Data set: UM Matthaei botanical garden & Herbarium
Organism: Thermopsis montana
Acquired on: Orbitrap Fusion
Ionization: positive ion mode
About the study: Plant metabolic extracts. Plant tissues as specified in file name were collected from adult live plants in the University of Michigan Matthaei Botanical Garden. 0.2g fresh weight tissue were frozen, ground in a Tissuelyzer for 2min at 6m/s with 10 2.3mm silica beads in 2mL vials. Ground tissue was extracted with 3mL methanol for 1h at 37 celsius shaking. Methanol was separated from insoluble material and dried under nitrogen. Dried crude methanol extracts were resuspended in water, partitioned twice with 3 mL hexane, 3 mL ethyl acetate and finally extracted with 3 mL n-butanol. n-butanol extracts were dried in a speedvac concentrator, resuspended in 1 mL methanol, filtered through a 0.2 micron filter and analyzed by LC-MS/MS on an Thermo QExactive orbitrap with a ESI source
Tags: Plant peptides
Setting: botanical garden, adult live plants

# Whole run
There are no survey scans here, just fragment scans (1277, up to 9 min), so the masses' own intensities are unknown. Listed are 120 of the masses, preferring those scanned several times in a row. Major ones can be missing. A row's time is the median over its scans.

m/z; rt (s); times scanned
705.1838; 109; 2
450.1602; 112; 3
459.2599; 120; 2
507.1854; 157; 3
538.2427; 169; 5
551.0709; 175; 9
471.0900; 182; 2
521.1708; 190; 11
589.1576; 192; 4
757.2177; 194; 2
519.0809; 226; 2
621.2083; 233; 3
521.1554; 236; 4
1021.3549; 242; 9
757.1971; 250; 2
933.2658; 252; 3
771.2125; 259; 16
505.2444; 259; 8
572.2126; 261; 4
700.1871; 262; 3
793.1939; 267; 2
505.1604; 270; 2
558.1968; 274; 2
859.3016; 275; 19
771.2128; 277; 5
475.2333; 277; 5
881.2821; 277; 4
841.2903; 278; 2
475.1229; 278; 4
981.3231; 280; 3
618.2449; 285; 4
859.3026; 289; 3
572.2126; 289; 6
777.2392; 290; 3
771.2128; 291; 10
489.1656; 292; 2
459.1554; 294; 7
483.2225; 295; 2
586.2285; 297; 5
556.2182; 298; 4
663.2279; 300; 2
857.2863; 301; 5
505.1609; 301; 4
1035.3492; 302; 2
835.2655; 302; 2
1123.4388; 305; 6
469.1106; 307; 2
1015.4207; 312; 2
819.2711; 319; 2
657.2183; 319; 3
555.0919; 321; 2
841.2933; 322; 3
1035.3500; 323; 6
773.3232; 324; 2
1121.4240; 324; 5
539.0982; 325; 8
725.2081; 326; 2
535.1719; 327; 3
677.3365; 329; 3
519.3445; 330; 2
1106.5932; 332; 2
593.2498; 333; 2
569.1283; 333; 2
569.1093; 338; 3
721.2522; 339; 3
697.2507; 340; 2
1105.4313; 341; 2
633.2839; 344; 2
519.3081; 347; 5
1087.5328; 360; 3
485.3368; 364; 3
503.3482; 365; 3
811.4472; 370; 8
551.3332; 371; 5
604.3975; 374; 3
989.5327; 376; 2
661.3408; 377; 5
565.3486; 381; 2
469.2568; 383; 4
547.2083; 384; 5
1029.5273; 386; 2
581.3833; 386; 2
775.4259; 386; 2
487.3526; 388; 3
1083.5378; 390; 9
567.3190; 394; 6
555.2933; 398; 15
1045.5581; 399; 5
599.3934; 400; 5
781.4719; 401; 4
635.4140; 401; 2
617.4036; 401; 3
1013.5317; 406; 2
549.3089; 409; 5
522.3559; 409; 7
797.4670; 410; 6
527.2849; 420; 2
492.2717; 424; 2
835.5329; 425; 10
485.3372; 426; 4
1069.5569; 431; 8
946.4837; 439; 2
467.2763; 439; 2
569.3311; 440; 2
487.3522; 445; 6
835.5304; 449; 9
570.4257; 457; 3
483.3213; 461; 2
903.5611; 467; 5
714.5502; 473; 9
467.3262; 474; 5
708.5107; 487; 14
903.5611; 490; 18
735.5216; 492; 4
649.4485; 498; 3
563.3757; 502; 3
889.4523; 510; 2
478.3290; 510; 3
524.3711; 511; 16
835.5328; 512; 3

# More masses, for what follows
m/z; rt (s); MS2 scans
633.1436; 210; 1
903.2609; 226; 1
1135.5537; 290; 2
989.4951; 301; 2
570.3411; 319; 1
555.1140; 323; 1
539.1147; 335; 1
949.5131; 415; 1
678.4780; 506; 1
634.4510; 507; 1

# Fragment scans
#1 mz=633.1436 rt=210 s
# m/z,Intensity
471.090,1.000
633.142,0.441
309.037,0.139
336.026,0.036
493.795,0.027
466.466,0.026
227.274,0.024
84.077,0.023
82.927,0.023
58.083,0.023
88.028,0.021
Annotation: [M+Na]+ of C27H30O16; probably kaempferol 3,7-di-O-glucoside, O=c1c(OC2OC(CO)C(O)C(O)C2O)c(-c2ccc(O)cc2)oc2cc(OC3OC(CO)C(O)C(O)C3O)cc(O)c12 or a near isomer. (p = 0.74). Likely class: Flavonoids.
Possible structures for C27H30O16 [M+Na]+ (probability):
- kaempferol 3,7-di-O-glucoside, O=c1c(OC2OC(CO)C(O)C(O)C2O)c(-c2ccc(O)cc2)oc2cc(OC3OC(CO)C(O)C(O)C3O)cc(O)c12 (15%)
- Cyanidin-3,5-di-O-glucoside, [O-]c1cc(-c2[o+]c3cc(O)cc(OC4OC(CO)C(O)C(O)C4O)c3cc2OC2OC(CO)C(O)C(O)C2O)ccc1O (10%)
- none of these (75%)
Annotated peaks:
- 309.037 = C15H10NaO6+
- 471.090 = C21H20NaO11+
- 633.142 = C27H30NaO16+ (precursor)

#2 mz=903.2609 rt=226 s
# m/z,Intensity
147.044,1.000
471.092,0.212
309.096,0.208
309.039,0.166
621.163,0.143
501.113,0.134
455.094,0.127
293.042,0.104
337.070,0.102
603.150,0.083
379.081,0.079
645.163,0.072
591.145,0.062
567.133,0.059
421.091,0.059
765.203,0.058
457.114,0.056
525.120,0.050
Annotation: Tentatively O=C(C=Cc1ccc(O)cc1)OCC1OC(OC2C(c3c(O)cc4oc(-c5ccc(OC6OC(CO)C(O)C(O)C6O)cc5)cc(=O)c4c3O)OC(CO)C(O)C2O)C(O)C(O)C1O or a related isomer (C42H46O22, [M+H]+). (p = 0.52). Likely class: Flavonoids. This scan alone may not settle the call.
Possible structures for C42H46O22 [M+H]+ (probability):
- O=C(C=Cc1ccc(O)cc1)OCC1OC(OC2C(c3c(O)cc4oc(-c5ccc(OC6OC(CO)C(O)C(O)C6O)cc5)cc(=O)c4c3O)OC(CO)C(O)C2O)C(O)C(O)C1O (23%)
- none of these (77%)
Annotated peaks:
- 147.044 = C9H7O2+
- 309.039 = C17H9O6+
- 309.096 = C15H17O7+
- 337.070 = C19H13O6+
- 379.081 = C21H15O7+
- 421.091 = C23H17O8+
- 457.114 = C23H21O10+
- 471.092 = C23H19O11+
- 525.120 = C30H21O9+
- 567.133 = C25H27O15+
- 603.150 = C32H27O12+
- 621.163 = C32H29O13+
- 645.163 = C34H29O13+
- 765.203 = C38H37O17+

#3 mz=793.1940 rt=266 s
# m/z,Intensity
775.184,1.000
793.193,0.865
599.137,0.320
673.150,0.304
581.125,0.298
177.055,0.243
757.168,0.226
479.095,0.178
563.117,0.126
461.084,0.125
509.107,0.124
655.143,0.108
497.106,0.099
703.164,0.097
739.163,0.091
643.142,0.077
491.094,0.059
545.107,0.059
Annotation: Tentatively Apigenin 6-C-(2-O-feruloyl)glucoside 8-C-glucoside, COc1cc(C=CC(=O)OC2C(c3c(O)c(C4OC(CO)C(O)C(O)C4O)c(O)c4c(=O)cc(-c5ccc(O)cc5)oc34)OC(CO)C(O)C2O)ccc1O or a related isomer (C37H38O18, [M+Na]+). (p = 0.52).
Possible structures for C37H38O18 [M+Na]+ (probability):
- Apigenin 6-C-(2-O-feruloyl)glucoside 8-C-glucoside, COc1cc(C=CC(=O)OC2C(c3c(O)c(C4OC(CO)C(O)C(O)C4O)c(O)c4c(=O)cc(-c5ccc(O)cc5)oc34)OC(CO)C(O)C2O)ccc1O (18%)
- COc1cc(C=CC(=O)OC2C(c3c(O)c(C4OC(CO)C(O)C(O)C4O)c4oc(-c5ccc(O)cc5)cc(=O)c4c3O)OC(CO)C(O)C2O)ccc1O (5%)
- none of these (77%)
Annotated peaks:
- 177.055 = C10H9O3+
- 461.084 = C23H18NaO9+
- 479.095 = C23H20NaO10+
- 491.094 = C24H20NaO10+
- 581.125 = C27H26NaO13+
- 599.137 = C27H28NaO14+
- 673.150 = C33H30NaO14+
- 775.184 = C37H36NaO17+
- 793.193 = C37H38NaO18+ (precursor)

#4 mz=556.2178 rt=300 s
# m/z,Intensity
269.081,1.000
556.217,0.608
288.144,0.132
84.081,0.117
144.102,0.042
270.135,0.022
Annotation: Tentatively COc1ccc(-c2coc3cc(OC4OC(COC(=O)CC5CCNCC5)C(O)C(O)C4O)ccc3c2=O)cc1 or a related isomer (C29H33NO10, [M+H]+). (p = 0.55). Likely class: Isoflavonoids.
Annotated peaks:
- 84.081 = C5H10N+
- 144.102 = C7H14NO2+
- 269.081 = C16H13O4+
- 288.144 = C13H22NO6+
- 556.217 = C29H34NO10+ (precursor)

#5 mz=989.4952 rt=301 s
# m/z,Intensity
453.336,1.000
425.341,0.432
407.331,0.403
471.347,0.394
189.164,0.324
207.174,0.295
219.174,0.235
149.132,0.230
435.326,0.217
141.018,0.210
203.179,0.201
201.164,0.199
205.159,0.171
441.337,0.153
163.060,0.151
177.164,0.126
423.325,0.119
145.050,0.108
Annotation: Tentatively CC1(C)CCC2(C(=O)OC3OC(CO)C(O)C(O)C3O)CCC3(C)C(=CCC4C5(C)CC(O)C(OC6OC(CO)C(O)C(OC7OC(C(=O)O)C(O)C(O)C7O)C6O)C(C)(CO)C5CCC43C)C2C1 or a related isomer (C48H76O21, [M+H]+). (p = 0.52).
Annotated peaks:
- 141.018 = C6H5O4+
- 145.050 = C6H9O4+
- 149.132 = C11H17+
- 163.060 = C6H11O5+
- 177.164 = C13H21+
- 189.164 = C14H21+
- 201.164 = C15H21+
- 203.179 = C15H23+
- 205.159 = C14H21O+
- 207.174 = C14H23O+
- 219.174 = C15H23O+
- 407.331 = C29H43O+
- 423.325 = C29H43O2+
- 425.341 = C29H45O2+
- 435.326 = C30H43O2+
- 441.337 = C29H45O3+
- 453.336 = C30H45O3+
- 471.347 = C30H47O4+

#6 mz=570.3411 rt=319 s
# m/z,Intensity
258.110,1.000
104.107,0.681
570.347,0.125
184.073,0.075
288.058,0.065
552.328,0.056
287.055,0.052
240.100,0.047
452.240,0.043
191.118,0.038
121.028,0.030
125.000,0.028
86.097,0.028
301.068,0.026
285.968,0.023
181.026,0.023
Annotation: Tentatively the lipid LPC 18:1;O3 (C26H52NO10P, [M+H]+). This scan alone may not settle the call. (p = 0.86).
Annotated peaks:
- 104.107 = C5H14NO+
- 184.073 = C5H15NO4P+
- 240.100 = C8H19NO5P+
- 258.110 = C8H21NO6P+
- 452.240 = C20H39NO8P+
- 552.328 = C26H51NO9P+
- 570.347 = C26H53NO10P+ (precursor)

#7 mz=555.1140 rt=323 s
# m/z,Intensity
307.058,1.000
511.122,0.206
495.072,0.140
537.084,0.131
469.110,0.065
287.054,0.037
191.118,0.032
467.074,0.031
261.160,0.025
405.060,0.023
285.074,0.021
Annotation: Tentatively Biochanin A 7-(6-malonylglucoside), COc1ccc(-c2coc3cc(OC4OC(COC(=O)CC(=O)O)C(O)C(O)C4O)cc(O)c3c2=O)cc1 or a related isomer (C25H24O13, [M+Na]+). (p = 0.68).
Possible structures for C25H24O13 [M+Na]+ (probability):
- Biochanin A 7-(6-malonylglucoside), COc1ccc(-c2coc3cc(OC4OC(COC(=O)CC(=O)O)C(O)C(O)C4O)cc(O)c3c2=O)cc1 (7%)
- COc1ccc(-c2cc(=O)c3c(O)cc(OC4OC(COC(=O)CC(=O)O)C(O)C(O)C4O)cc3o2)cc1 (7%)
- none of these (86%)
Annotated peaks:
- 307.058 = C16H12NaO5+
- 469.110 = C22H22NaO10+
- 511.122 = C24H24NaO11+

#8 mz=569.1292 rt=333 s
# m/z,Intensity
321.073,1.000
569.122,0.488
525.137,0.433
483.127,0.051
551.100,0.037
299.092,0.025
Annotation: [M+Na]+ of C26H26O13; probably 6''-O-Malonylwistin, COc1ccc(-c2coc3cc(OC4OC(COC(=O)CC(=O)O)C(O)C(O)C4O)c(OC)cc3c2=O)cc1 or a near isomer. (p = 0.84).
Possible structures for C26H26O13 [M+Na]+ (probability):
- 6''-O-Malonylwistin, COc1ccc(-c2coc3cc(OC4OC(COC(=O)CC(=O)O)C(O)C(O)C4O)c(OC)cc3c2=O)cc1 (17%)
- none of these (83%)
Annotated peaks:
- 321.073 = C17H14NaO5+
- 483.127 = C23H24NaO10+
- 525.137 = C25H26NaO11+
- 569.122 = C26H26NaO13+ (precursor)

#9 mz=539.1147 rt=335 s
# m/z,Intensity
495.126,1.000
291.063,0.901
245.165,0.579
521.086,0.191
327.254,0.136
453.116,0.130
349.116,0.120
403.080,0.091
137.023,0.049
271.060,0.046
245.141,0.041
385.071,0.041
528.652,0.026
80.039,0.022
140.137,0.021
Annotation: Tentatively 6'-Malonyl Ononin, COc1ccc(-c2coc3cc(OC4OC(COC(=O)CC(=O)O)C(O)C(O)C4O)ccc3c2=O)cc1 or a related isomer (C25H24O12, [M+Na]+). (p = 0.60). Likely class: Isoflavonoids.
Annotated peaks:
- 137.023 = C7H5O3+
- 271.060 = C15H11O5+
- 291.063 = C16H12NaO4+
- 385.071 = C23H13O6+
- 453.116 = C22H22NaO9+
- 495.126 = C24H24NaO10+

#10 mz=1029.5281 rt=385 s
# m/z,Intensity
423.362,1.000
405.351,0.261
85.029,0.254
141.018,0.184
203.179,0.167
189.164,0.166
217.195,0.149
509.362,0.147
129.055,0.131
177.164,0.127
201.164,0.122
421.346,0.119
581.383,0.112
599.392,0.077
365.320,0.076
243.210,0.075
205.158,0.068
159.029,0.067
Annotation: [M+H]+ of C51H80O21; probably Pisumsaponin I, CC1OC(OC2C(OC3C(OC4CCC5(C)C(CCC6(C)C5CC=C5C7CC(C)(C)CC(OC(=O)CC(=O)O)C7(C)CCC56C)C4(C)CO)OC(C(=O)O)C(O)C3O)OC(CO)C(O)C2O)C(O)C(O)C1O or a near isomer. (p = 0.84). Likely class: Prenol lipids.
Possible structures for C51H80O21 [M+H]+ (probability):
- Pisumsaponin I, CC1OC(OC2C(OC3C(OC4CCC5(C)C(CCC6(C)C5CC=C5C7CC(C)(C)CC(OC(=O)CC(=O)O)C7(C)CCC56C)C4(C)CO)OC(C(=O)O)C(O)C3O)OC(CO)C(O)C2O)C(O)C(O)C1O (8%)
- 3-(4'O-Malonyl)Rha(1-2)Gal(1-2)GluA-Soyasaponenol B( NMR), CC1OC(OC2C(OC3C(OC4CCC5(C)C(CCC6(C)C5CC=C5C7CC(C)(C)CC(O)C7(C)CCC56C)C4(C)CO)OC(C(=O)O)C(O)C3O)OC(CO)C(O)C2O)C(O)C(O)C1OC(=O)CC(=O)O (6%)
- none of these (86%)
Annotated peaks:
- 85.029 = C4H5O2+
- 129.055 = C6H9O3+
- 141.018 = C6H5O4+
- 159.029 = C6H7O5+
- 177.164 = C13H21+
- 189.164 = C14H21+
- 201.164 = C15H21+
- 203.179 = C15H23+
- 205.158 = C14H21O+
- 217.195 = C16H25+
- 243.210 = C18H27+
- 365.320 = C27H41+
- 405.351 = C30H45+
- 421.346 = C30H45O+
- 423.362 = C30H47O+
- 509.362 = C33H49O4+
- 581.383 = C36H53O6+
- 599.392 = C36H55O7+

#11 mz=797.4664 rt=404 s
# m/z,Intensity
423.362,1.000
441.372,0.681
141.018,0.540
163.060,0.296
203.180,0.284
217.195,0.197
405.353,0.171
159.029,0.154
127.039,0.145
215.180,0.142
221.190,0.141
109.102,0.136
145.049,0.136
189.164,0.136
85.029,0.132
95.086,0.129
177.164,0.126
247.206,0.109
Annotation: Tentatively Soyasaponin III, CC1(C)CC(O)C2(C)CCC3(C)C(=CCC4C5(C)CCC(OC6OC(C(=O)O)C(O)C(O)C6OC6OC(CO)C(O)C(O)C6O)C(C)(CO)C5CCC43C)C2C1 or a related isomer (C42H68O14, [M+H]+). (p = 0.52).
Possible structures for C42H68O14 [M+H]+ (probability):
- Soyasaponin III, CC1(C)CC(O)C2(C)CCC3(C)C(=CCC4C5(C)CCC(OC6OC(C(=O)O)C(O)C(O)C6OC6OC(CO)C(O)C(O)C6O)C(C)(CO)C5CCC43C)C2C1 (29%)
- none of these (71%)
Annotated peaks:
- 85.029 = C4H5O2+
- 95.086 = C7H11+
- 109.102 = C8H13+
- 127.039 = C6H7O3+
- 141.018 = C6H5O4+
- 145.049 = C6H9O4+
- 159.029 = C6H7O5+
- 163.060 = C6H11O5+
- 177.164 = C13H21+
- 189.164 = C14H21+
- 203.180 = C15H23+
- 215.180 = C16H23+
- 217.195 = C16H25+
- 221.190 = C15H25O+
- 247.206 = C17H27O+
- 405.353 = C30H45+
- 423.362 = C30H47O+
- 441.372 = C30H49O2+

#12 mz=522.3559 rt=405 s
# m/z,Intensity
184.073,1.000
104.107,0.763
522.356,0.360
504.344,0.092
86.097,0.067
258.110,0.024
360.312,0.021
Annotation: Level 3: LPC 18:1 | C26H52NO7P | [M+H]+.
Annotated peaks:
- 86.097 = C5H12N+
- 104.107 = C5H14NO+
- 184.073 = C5H15NO4P+
- 504.344 = C26H51NO6P+
- 522.356 = C26H53NO7P+ (precursor)

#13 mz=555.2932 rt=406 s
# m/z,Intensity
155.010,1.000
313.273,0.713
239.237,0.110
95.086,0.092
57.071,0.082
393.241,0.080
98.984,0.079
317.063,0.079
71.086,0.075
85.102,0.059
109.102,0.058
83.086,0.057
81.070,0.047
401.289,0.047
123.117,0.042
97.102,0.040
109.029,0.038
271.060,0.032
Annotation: Tentatively the lipid LPI 16:0 (C25H49O12P, [M+H-H2O]+). (p = 0.68).
Annotated peaks:
- 57.071 = C4H9+
- 71.086 = C5H11+
- 81.070 = C6H9+
- 83.086 = C6H11+
- 85.102 = C6H13+
- 95.086 = C7H11+
- 98.984 = H4O4P+
- 109.102 = C8H13+
- 123.117 = C9H15+
- 155.010 = C3H8O5P+
- 239.237 = C16H31O+
- 313.273 = C19H37O3+
- 317.063 = C9H18O10P+
- 393.241 = C19H38O6P+
- 401.289 = C22H41O6+

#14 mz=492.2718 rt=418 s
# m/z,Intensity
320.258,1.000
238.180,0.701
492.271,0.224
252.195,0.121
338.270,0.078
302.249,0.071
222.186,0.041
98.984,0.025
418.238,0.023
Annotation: Tentatively the lipid LPE 18:3;O (C23H42NO8P, [M+H]+). This scan alone may not settle the call. (p = 0.66).
Annotated peaks:
- 222.186 = C14H24NO+
- 238.180 = C14H24NO2+
- 252.195 = C15H26NO2+
- 302.249 = C20H32NO+
- 320.258 = C20H34NO2+
- 338.270 = C20H36NO3+
- 492.271 = C23H43NO8P+ (precursor)

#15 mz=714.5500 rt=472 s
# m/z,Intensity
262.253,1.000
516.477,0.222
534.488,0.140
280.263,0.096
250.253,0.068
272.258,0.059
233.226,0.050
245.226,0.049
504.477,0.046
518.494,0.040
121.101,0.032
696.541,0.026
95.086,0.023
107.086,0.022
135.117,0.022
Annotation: Tentatively the lipid HexCer 34:2;O3 (C40H75NO9, [M+H]+). (p = 0.63).
Annotated peaks:
- 233.226 = C17H29+
- 245.226 = C18H29+
- 250.253 = C17H32N+
- 262.253 = C18H32N+
- 272.258 = C16H34NO2+
- 280.263 = C18H34NO+
- 504.477 = C33H62NO2+
- 516.477 = C34H62NO2+
- 518.494 = C34H64NO2+
- 534.488 = C34H64NO3+

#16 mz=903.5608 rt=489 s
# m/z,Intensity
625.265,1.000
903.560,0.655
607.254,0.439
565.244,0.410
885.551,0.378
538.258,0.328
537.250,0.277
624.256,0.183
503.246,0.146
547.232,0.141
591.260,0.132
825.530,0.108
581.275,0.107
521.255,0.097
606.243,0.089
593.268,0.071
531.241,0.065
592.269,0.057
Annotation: Tentatively C=Cc1c(C)c2cc3nc(c4c5nc(cc6[nH]c(cc1[nH]2)c(C)c6CC)C(C)=C5C(=O)OC4(O)C(=O)OC)C(CCC(=O)OCC=C(C)CCCC(C)CCCC(C)CCCC(C)C)C3C or a related isomer (C55H74N4O7, [M+H]+). (p = 0.61). Likely class: Tetrapyrroles and derivatives.
Annotated peaks:
- 531.241 = C33H31N4O3+
- 537.250 = C32H33N4O4+
- 565.244 = C33H33N4O5+
- 581.275 = C34H37N4O5+
- 591.260 = C35H35N4O5+
- 592.269 = C37H38NO6+
- 593.268 = C36H37N2O6+
- 607.254 = C35H35N4O6+
- 624.256 = C35H36N4O7+•
- 625.265 = C35H37N4O7+
- 825.530 = C53H69N4O4+
- 885.551 = C55H73N4O6+
- 903.560 = C55H75N4O7+ (precursor)

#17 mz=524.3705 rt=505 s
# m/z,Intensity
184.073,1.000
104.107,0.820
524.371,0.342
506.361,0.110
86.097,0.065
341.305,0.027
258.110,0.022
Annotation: lysophosphatidylcholine; LPC 18:0; C26H54NO7P; [M+H]+. The spectrum gives chain length, not branching or attachment site.
Annotated peaks:
- 86.097 = C5H12N+
- 104.107 = C5H14NO+
- 184.073 = C5H15NO4P+
- 506.361 = C26H53NO6P+
- 524.371 = C26H55NO7P+ (precursor)

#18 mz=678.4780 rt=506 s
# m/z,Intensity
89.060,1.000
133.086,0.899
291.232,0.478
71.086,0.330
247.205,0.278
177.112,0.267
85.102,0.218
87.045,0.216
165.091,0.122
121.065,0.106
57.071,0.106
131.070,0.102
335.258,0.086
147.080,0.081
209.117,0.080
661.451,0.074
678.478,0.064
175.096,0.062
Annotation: Tentatively CCCCCCCCCc1ccc(OCCOCCOCCOCCOCCOCCOCCOCCOCCOCCO)cc1 or a related isomer (C35H64O11, [M+NH4]+). (p = 0.52). Likely class: Phenol ethers.
Possible structures for C35H64O11 [M+NH4]+ (probability):
- CCCCCCCCCc1ccc(OCCOCCOCCOCCOCCOCCOCCOCCOCCOCCO)cc1 (18%)
- CCCCCCC(C)(C)c1ccc(OCCOCCOCCOCCOCCOCCOCCOCCOCCOCCO)cc1 (14%)
- CC(C)CC(C)CC(C)c1ccc(OCCOCCOCCOCCOCCOCCOCCOCCOCCOCCO)cc1 (6%)
- none of these (62%)
Annotated peaks:
- 57.071 = C4H9+
- 71.086 = C5H11+
- 85.102 = C6H13+
- 87.045 = C4H7O2+
- 89.060 = C4H9O2+
- 121.065 = C8H9O+
- 131.070 = C6H11O3+
- 133.086 = C6H13O3+
- 147.080 = C10H11O+
- 165.091 = C10H13O2+
- 175.096 = C8H15O4+
- 177.112 = C8H17O4+
- 209.117 = C12H17O3+
- 247.205 = C17H27O+
- 291.232 = C19H31O2+
- 335.258 = C21H35O3+
- 661.451 = C35H65O11+
- 678.478 = C35H68NO11+ (precursor)

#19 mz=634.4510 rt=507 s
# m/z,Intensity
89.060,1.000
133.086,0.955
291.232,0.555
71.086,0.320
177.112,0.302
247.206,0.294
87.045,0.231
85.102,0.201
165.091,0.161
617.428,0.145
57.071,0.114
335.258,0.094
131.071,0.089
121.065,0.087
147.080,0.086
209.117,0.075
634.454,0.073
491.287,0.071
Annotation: Nonoxynol-9, C33H60O10, [M+NH4]+, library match (level 2). SMILES CCCCCCCCCc1ccc(OCCOCCOCCOCCOCCOCCOCCOCCOCCO)cc1. (Benzenoids > Phenol ethers).
Annotated peaks:
- 57.071 = C4H9+ (*CCCC)
- 71.086 = C5H11+ (*CCCCC)
- 85.102 = C6H13+ (*CCCCCC)
- 87.045 = C4H7O2+
- 89.060 = C4H9O2+ (*CCOCCO)
- 121.065 = C8H9O+
- 131.071 = C6H11O3+
- 133.086 = C6H13O3+ (*CCOCCOCCO)
- 147.080 = C10H11O+
- 165.091 = C10H13O2+
- 177.112 = C8H17O4+ (*CCOCCOCCOCCO)
- 209.117 = C12H17O3+
- 247.206 = C17H27O+ (*CCOc1ccc(CCCCCCCCC)cc1)
- 291.232 = C19H31O2+ (*CCOCCOc1ccc(CCCCCCCCC)cc1)
- 335.258 = C21H35O3+ (*CCOCCOCCOc1ccc(CCCCCCCCC)cc1)
- 491.287 = C24H43O10+ (*c1ccc(OCCOCCOCCOCCOCCOCCOCCOCCOCCO)cc1)
- 617.428 = C33H61O10+
- 634.454 = C33H64NO10+ (precursor)

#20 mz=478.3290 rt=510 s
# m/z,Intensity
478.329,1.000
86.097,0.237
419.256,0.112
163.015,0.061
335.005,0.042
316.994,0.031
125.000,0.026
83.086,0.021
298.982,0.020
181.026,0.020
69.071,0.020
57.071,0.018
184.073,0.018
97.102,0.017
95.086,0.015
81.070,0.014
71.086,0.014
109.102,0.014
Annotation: Likely the lipid LPC 16:0 (C24H50NO7P, [M+H-H2O]+). (p = 0.80).
Annotated peaks:
- 57.071 = C4H9+
- 69.071 = C5H9+
- 71.086 = C5H11+
- 81.070 = C6H9+
- 83.086 = C6H11+
- 86.097 = C5H12N+
- 95.086 = C7H11+
- 97.102 = C7H13+
- 109.102 = C8H13+
- 125.000 = C2H6O4P+
- 163.015 = C5H8O4P+
- 181.026 = C5H10O5P+
- 184.073 = C5H15NO4P+
- 419.256 = C21H40O6P+
- 478.329 = C24H49NO6P+ (precursor)

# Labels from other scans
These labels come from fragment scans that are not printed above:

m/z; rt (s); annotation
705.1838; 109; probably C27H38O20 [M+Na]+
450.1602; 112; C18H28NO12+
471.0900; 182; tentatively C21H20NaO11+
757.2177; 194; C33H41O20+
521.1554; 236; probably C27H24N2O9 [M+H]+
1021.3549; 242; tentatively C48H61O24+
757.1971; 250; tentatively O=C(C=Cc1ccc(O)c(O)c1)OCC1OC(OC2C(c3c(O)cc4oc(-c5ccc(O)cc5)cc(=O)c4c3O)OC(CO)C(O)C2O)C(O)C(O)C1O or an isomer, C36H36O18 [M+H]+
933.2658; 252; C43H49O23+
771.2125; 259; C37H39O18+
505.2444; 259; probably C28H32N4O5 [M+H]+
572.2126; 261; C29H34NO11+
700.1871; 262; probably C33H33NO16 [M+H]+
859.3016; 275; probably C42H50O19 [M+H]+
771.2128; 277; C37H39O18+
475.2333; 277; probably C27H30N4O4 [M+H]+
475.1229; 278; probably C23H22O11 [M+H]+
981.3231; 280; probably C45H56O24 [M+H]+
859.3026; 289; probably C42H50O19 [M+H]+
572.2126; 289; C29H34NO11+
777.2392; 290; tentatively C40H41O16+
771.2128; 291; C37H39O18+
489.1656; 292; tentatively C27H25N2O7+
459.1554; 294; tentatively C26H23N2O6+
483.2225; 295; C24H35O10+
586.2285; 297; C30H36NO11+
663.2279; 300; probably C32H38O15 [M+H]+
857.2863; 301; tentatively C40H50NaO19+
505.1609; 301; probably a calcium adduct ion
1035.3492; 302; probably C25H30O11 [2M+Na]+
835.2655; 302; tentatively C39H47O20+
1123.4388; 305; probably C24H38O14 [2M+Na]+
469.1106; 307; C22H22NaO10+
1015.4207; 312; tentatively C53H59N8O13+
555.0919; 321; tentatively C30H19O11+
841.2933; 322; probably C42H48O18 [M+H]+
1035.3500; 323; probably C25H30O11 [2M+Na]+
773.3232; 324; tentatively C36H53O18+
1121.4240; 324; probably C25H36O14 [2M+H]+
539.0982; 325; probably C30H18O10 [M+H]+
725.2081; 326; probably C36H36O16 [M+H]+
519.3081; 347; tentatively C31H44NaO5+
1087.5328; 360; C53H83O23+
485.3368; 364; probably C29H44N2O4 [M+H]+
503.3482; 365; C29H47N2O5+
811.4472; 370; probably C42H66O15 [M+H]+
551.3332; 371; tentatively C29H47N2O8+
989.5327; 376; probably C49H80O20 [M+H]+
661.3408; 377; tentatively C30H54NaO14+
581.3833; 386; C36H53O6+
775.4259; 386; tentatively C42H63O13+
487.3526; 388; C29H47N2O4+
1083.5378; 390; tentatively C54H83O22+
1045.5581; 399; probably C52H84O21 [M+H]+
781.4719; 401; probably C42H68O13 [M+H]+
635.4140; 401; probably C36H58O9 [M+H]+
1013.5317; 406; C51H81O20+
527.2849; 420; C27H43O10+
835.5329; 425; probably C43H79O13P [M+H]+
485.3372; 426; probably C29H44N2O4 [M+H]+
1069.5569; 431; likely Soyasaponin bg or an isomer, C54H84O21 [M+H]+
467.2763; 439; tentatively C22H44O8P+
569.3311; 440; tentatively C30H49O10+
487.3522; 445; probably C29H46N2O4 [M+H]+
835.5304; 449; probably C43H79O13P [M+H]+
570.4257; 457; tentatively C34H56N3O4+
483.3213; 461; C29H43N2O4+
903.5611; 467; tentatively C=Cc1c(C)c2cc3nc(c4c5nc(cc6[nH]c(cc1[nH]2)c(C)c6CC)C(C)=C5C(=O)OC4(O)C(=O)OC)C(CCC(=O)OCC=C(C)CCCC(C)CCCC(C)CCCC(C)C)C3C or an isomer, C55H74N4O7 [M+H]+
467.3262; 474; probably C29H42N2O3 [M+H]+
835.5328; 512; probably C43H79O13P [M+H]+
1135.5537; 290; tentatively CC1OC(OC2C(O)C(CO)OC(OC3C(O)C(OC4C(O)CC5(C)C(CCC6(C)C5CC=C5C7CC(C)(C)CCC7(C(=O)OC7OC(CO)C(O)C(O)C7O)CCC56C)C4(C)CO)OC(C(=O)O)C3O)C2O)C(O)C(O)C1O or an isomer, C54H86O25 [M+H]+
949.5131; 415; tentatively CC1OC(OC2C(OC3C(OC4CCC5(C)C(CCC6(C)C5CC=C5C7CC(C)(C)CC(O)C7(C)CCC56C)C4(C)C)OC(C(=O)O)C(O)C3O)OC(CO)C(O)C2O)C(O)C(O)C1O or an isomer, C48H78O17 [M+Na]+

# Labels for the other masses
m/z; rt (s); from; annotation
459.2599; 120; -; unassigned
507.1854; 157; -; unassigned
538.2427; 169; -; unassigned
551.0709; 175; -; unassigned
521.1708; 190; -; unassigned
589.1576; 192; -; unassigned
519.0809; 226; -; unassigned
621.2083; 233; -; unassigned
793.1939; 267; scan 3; tentatively Apigenin 6-C-(2-O-feruloyl)glucoside 8-C-glucoside or an isomer, C37H38O18 [M+Na]+
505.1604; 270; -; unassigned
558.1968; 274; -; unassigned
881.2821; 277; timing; probably [M+Na]+ of the molecule that gives 859.3016 (C42H50O19)
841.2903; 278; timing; probably [M+H-H2O]+ of the molecule that gives 859.3016 (C42H50O19)
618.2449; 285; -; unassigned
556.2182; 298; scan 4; tentatively COc1ccc(-c2coc3cc(OC4OC(COC(=O)CC5CCNCC5)C(O)C(O)C4O)ccc3c2=O)cc1 or an isomer, C29H33NO10 [M+H]+
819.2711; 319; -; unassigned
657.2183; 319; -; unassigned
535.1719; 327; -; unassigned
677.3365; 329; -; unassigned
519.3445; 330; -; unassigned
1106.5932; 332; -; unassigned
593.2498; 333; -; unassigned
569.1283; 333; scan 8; likely 6''-O-Malonylwistin or an isomer, C26H26O13 [M+Na]+
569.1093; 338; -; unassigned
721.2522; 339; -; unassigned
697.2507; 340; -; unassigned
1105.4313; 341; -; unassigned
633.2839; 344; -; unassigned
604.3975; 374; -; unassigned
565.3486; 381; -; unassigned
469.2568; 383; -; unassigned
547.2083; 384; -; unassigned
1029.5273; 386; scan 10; likely Pisumsaponin I or an isomer, C51H80O21 [M+H]+
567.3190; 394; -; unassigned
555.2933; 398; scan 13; tentatively LPI 16:0, C25H49O12P [M+H-H2O]+
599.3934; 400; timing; probably [M+H-2H2O]+ of the molecule that gives 635.4140 (C36H58O9)
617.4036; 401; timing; probably [M+H-H2O]+ of the molecule that gives 635.4140 (C36H58O9)
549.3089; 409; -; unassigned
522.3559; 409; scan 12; LPC 18:1, C26H52NO7P [M+H]+
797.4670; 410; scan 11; tentatively Soyasaponin III or an isomer, C42H68O14 [M+H]+
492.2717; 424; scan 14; tentatively LPE 18:3;O, C23H42NO8P [M+H]+
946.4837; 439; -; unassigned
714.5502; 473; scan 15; tentatively HexCer 34:2;O3, C40H75NO9 [M+H]+
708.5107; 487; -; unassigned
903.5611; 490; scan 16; tentatively C=Cc1c(C)c2cc3nc(c4c5nc(cc6[nH]c(cc1[nH]2)c(C)c6CC)C(C)=C5C(=O)OC4(O)C(=O)OC)C(CCC(=O)OCC=C(C)CCCC(C)CCCC(C)CCCC(C)C)C3C or an isomer, C55H74N4O7 [M+H]+
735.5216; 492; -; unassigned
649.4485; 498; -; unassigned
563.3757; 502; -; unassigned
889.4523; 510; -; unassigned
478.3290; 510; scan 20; likely LPC 16:0, C24H50NO7P [M+H-H2O]+
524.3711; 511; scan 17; LPC 18:0, C26H54NO7P [M+H]+
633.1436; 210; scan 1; likely kaempferol 3,7-di-O-glucoside or an isomer, C27H30O16 [M+Na]+
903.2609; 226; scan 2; tentatively O=C(C=Cc1ccc(O)cc1)OCC1OC(OC2C(c3c(O)cc4oc(-c5ccc(OC6OC(CO)C(O)C(O)C6O)cc5)cc(=O)c4c3O)OC(CO)C(O)C2O)C(O)C(O)C1O or an isomer, C42H46O22 [M+H]+
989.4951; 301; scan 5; tentatively CC1(C)CCC2(C(=O)OC3OC(CO)C(O)C(O)C3O)CCC3(C)C(=CCC4C5(C)CC(O)C(OC6OC(CO)C(O)C(OC7OC(C(=O)O)C(O)C(O)C7O)C6O)C(C)(CO)C5CCC43C)C2C1 or an isomer, C48H76O21 [M+H]+
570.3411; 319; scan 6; tentatively LPC 18:1;O3, C26H52NO10P [M+H]+
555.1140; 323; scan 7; tentatively Biochanin A 7-(6-malonylglucoside) or an isomer, C25H24O13 [M+Na]+
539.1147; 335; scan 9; tentatively 6'-Malonyl Ononin or an isomer, C25H24O12 [M+Na]+
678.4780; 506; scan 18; tentatively CCCCCCCCCc1ccc(OCCOCCOCCOCCOCCOCCOCCOCCOCCOCCO)cc1 or an isomer, C35H64O11 [M+NH4]+, usually a lab contaminant
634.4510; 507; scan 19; putatively Nonoxynol-9, C33H60O10 [M+NH4]+, usually a lab contaminant

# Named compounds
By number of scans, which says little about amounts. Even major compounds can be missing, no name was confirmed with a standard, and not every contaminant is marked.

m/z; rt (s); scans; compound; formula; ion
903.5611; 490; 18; tentatively C=Cc1c(C)c2cc3nc(c4c5nc(cc6[nH]c(cc1[nH]2)c(C)c6CC)C(C)=C5C(=O)OC4(O)C(=O)OC)C(CCC(=O)OCC=C(C)CCCC(C)CCCC(C)CCCC(C)C)C3C or an isomer; C55H74N4O7; [M+H]+
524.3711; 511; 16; LPC 18:0; C26H54NO7P; [M+H]+
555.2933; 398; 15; tentatively LPI 16:0; C25H49O12P; [M+H-H2O]+
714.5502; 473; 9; tentatively HexCer 34:2;O3; C40H75NO9; [M+H]+
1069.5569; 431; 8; likely Soyasaponin bg or an isomer; C54H84O21; [M+H]+
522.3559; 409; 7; LPC 18:1; C26H52NO7P; [M+H]+
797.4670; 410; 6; tentatively Soyasaponin III or an isomer; C42H68O14; [M+H]+
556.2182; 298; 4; tentatively COc1ccc(-c2coc3cc(OC4OC(COC(=O)CC5CCNCC5)C(O)C(O)C4O)ccc3c2=O)cc1 or an isomer; C29H33NO10; [M+H]+
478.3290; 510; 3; likely LPC 16:0; C24H50NO7P; [M+H-H2O]+
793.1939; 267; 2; tentatively Apigenin 6-C-(2-O-feruloyl)glucoside 8-C-glucoside or an isomer; C37H38O18; [M+Na]+
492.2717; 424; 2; tentatively LPE 18:3;O; C23H42NO8P; [M+H]+
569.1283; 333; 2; likely 6''-O-Malonylwistin or an isomer; C26H26O13; [M+Na]+
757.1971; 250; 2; tentatively O=C(C=Cc1ccc(O)c(O)c1)OCC1OC(OC2C(c3c(O)cc4oc(-c5ccc(O)cc5)cc(=O)c4c3O)OC(CO)C(O)C2O)C(O)C(O)C1O or an isomer; C36H36O18; [M+H]+
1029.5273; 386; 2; likely Pisumsaponin I or an isomer; C51H80O21; [M+H]+
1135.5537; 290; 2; tentatively CC1OC(OC2C(O)C(CO)OC(OC3C(O)C(OC4C(O)CC5(C)C(CCC6(C)C5CC=C5C7CC(C)(C)CCC7(C(=O)OC7OC(CO)C(O)C(O)C7O)CCC56C)C4(C)CO)OC(C(=O)O)C3O)C2O)C(O)C(O)C1O or an isomer; C54H86O25; [M+H]+
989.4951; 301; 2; tentatively CC1(C)CCC2(C(=O)OC3OC(CO)C(O)C(O)C3O)CCC3(C)C(=CCC4C5(C)CC(O)C(OC6OC(CO)C(O)C(OC7OC(C(=O)O)C(O)C(O)C7O)C6O)C(C)(CO)C5CCC43C)C2C1 or an isomer; C48H76O21; [M+H]+
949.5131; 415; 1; tentatively CC1OC(OC2C(OC3C(OC4CCC5(C)C(CCC6(C)C5CC=C5C7CC(C)(C)CC(O)C7(C)CCC56C)C4(C)C)OC(C(=O)O)C(O)C3O)OC(CO)C(O)C2O)C(O)C(O)C1O or an isomer; C48H78O17; [M+Na]+
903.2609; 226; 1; tentatively O=C(C=Cc1ccc(O)cc1)OCC1OC(OC2C(c3c(O)cc4oc(-c5ccc(OC6OC(CO)C(O)C(O)C6O)cc5)cc(=O)c4c3O)OC(CO)C(O)C2O)C(O)C(O)C1O or an isomer; C42H46O22; [M+H]+
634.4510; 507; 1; putatively Nonoxynol-9, usually a lab contaminant; C33H60O10; [M+NH4]+
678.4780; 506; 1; tentatively CCCCCCCCCc1ccc(OCCOCCOCCOCCOCCOCCOCCOCCOCCOCCO)cc1 or an isomer, usually a lab contaminant; C35H64O11; [M+NH4]+
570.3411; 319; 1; tentatively LPC 18:1;O3; C26H52NO10P; [M+H]+
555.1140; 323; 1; tentatively Biochanin A 7-(6-malonylglucoside) or an isomer; C25H24O13; [M+Na]+
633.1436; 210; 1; likely kaempferol 3,7-di-O-glucoside or an isomer; C27H30O16; [M+Na]+
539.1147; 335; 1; tentatively 6'-Malonyl Ononin or an isomer; C25H24O12; [M+Na]+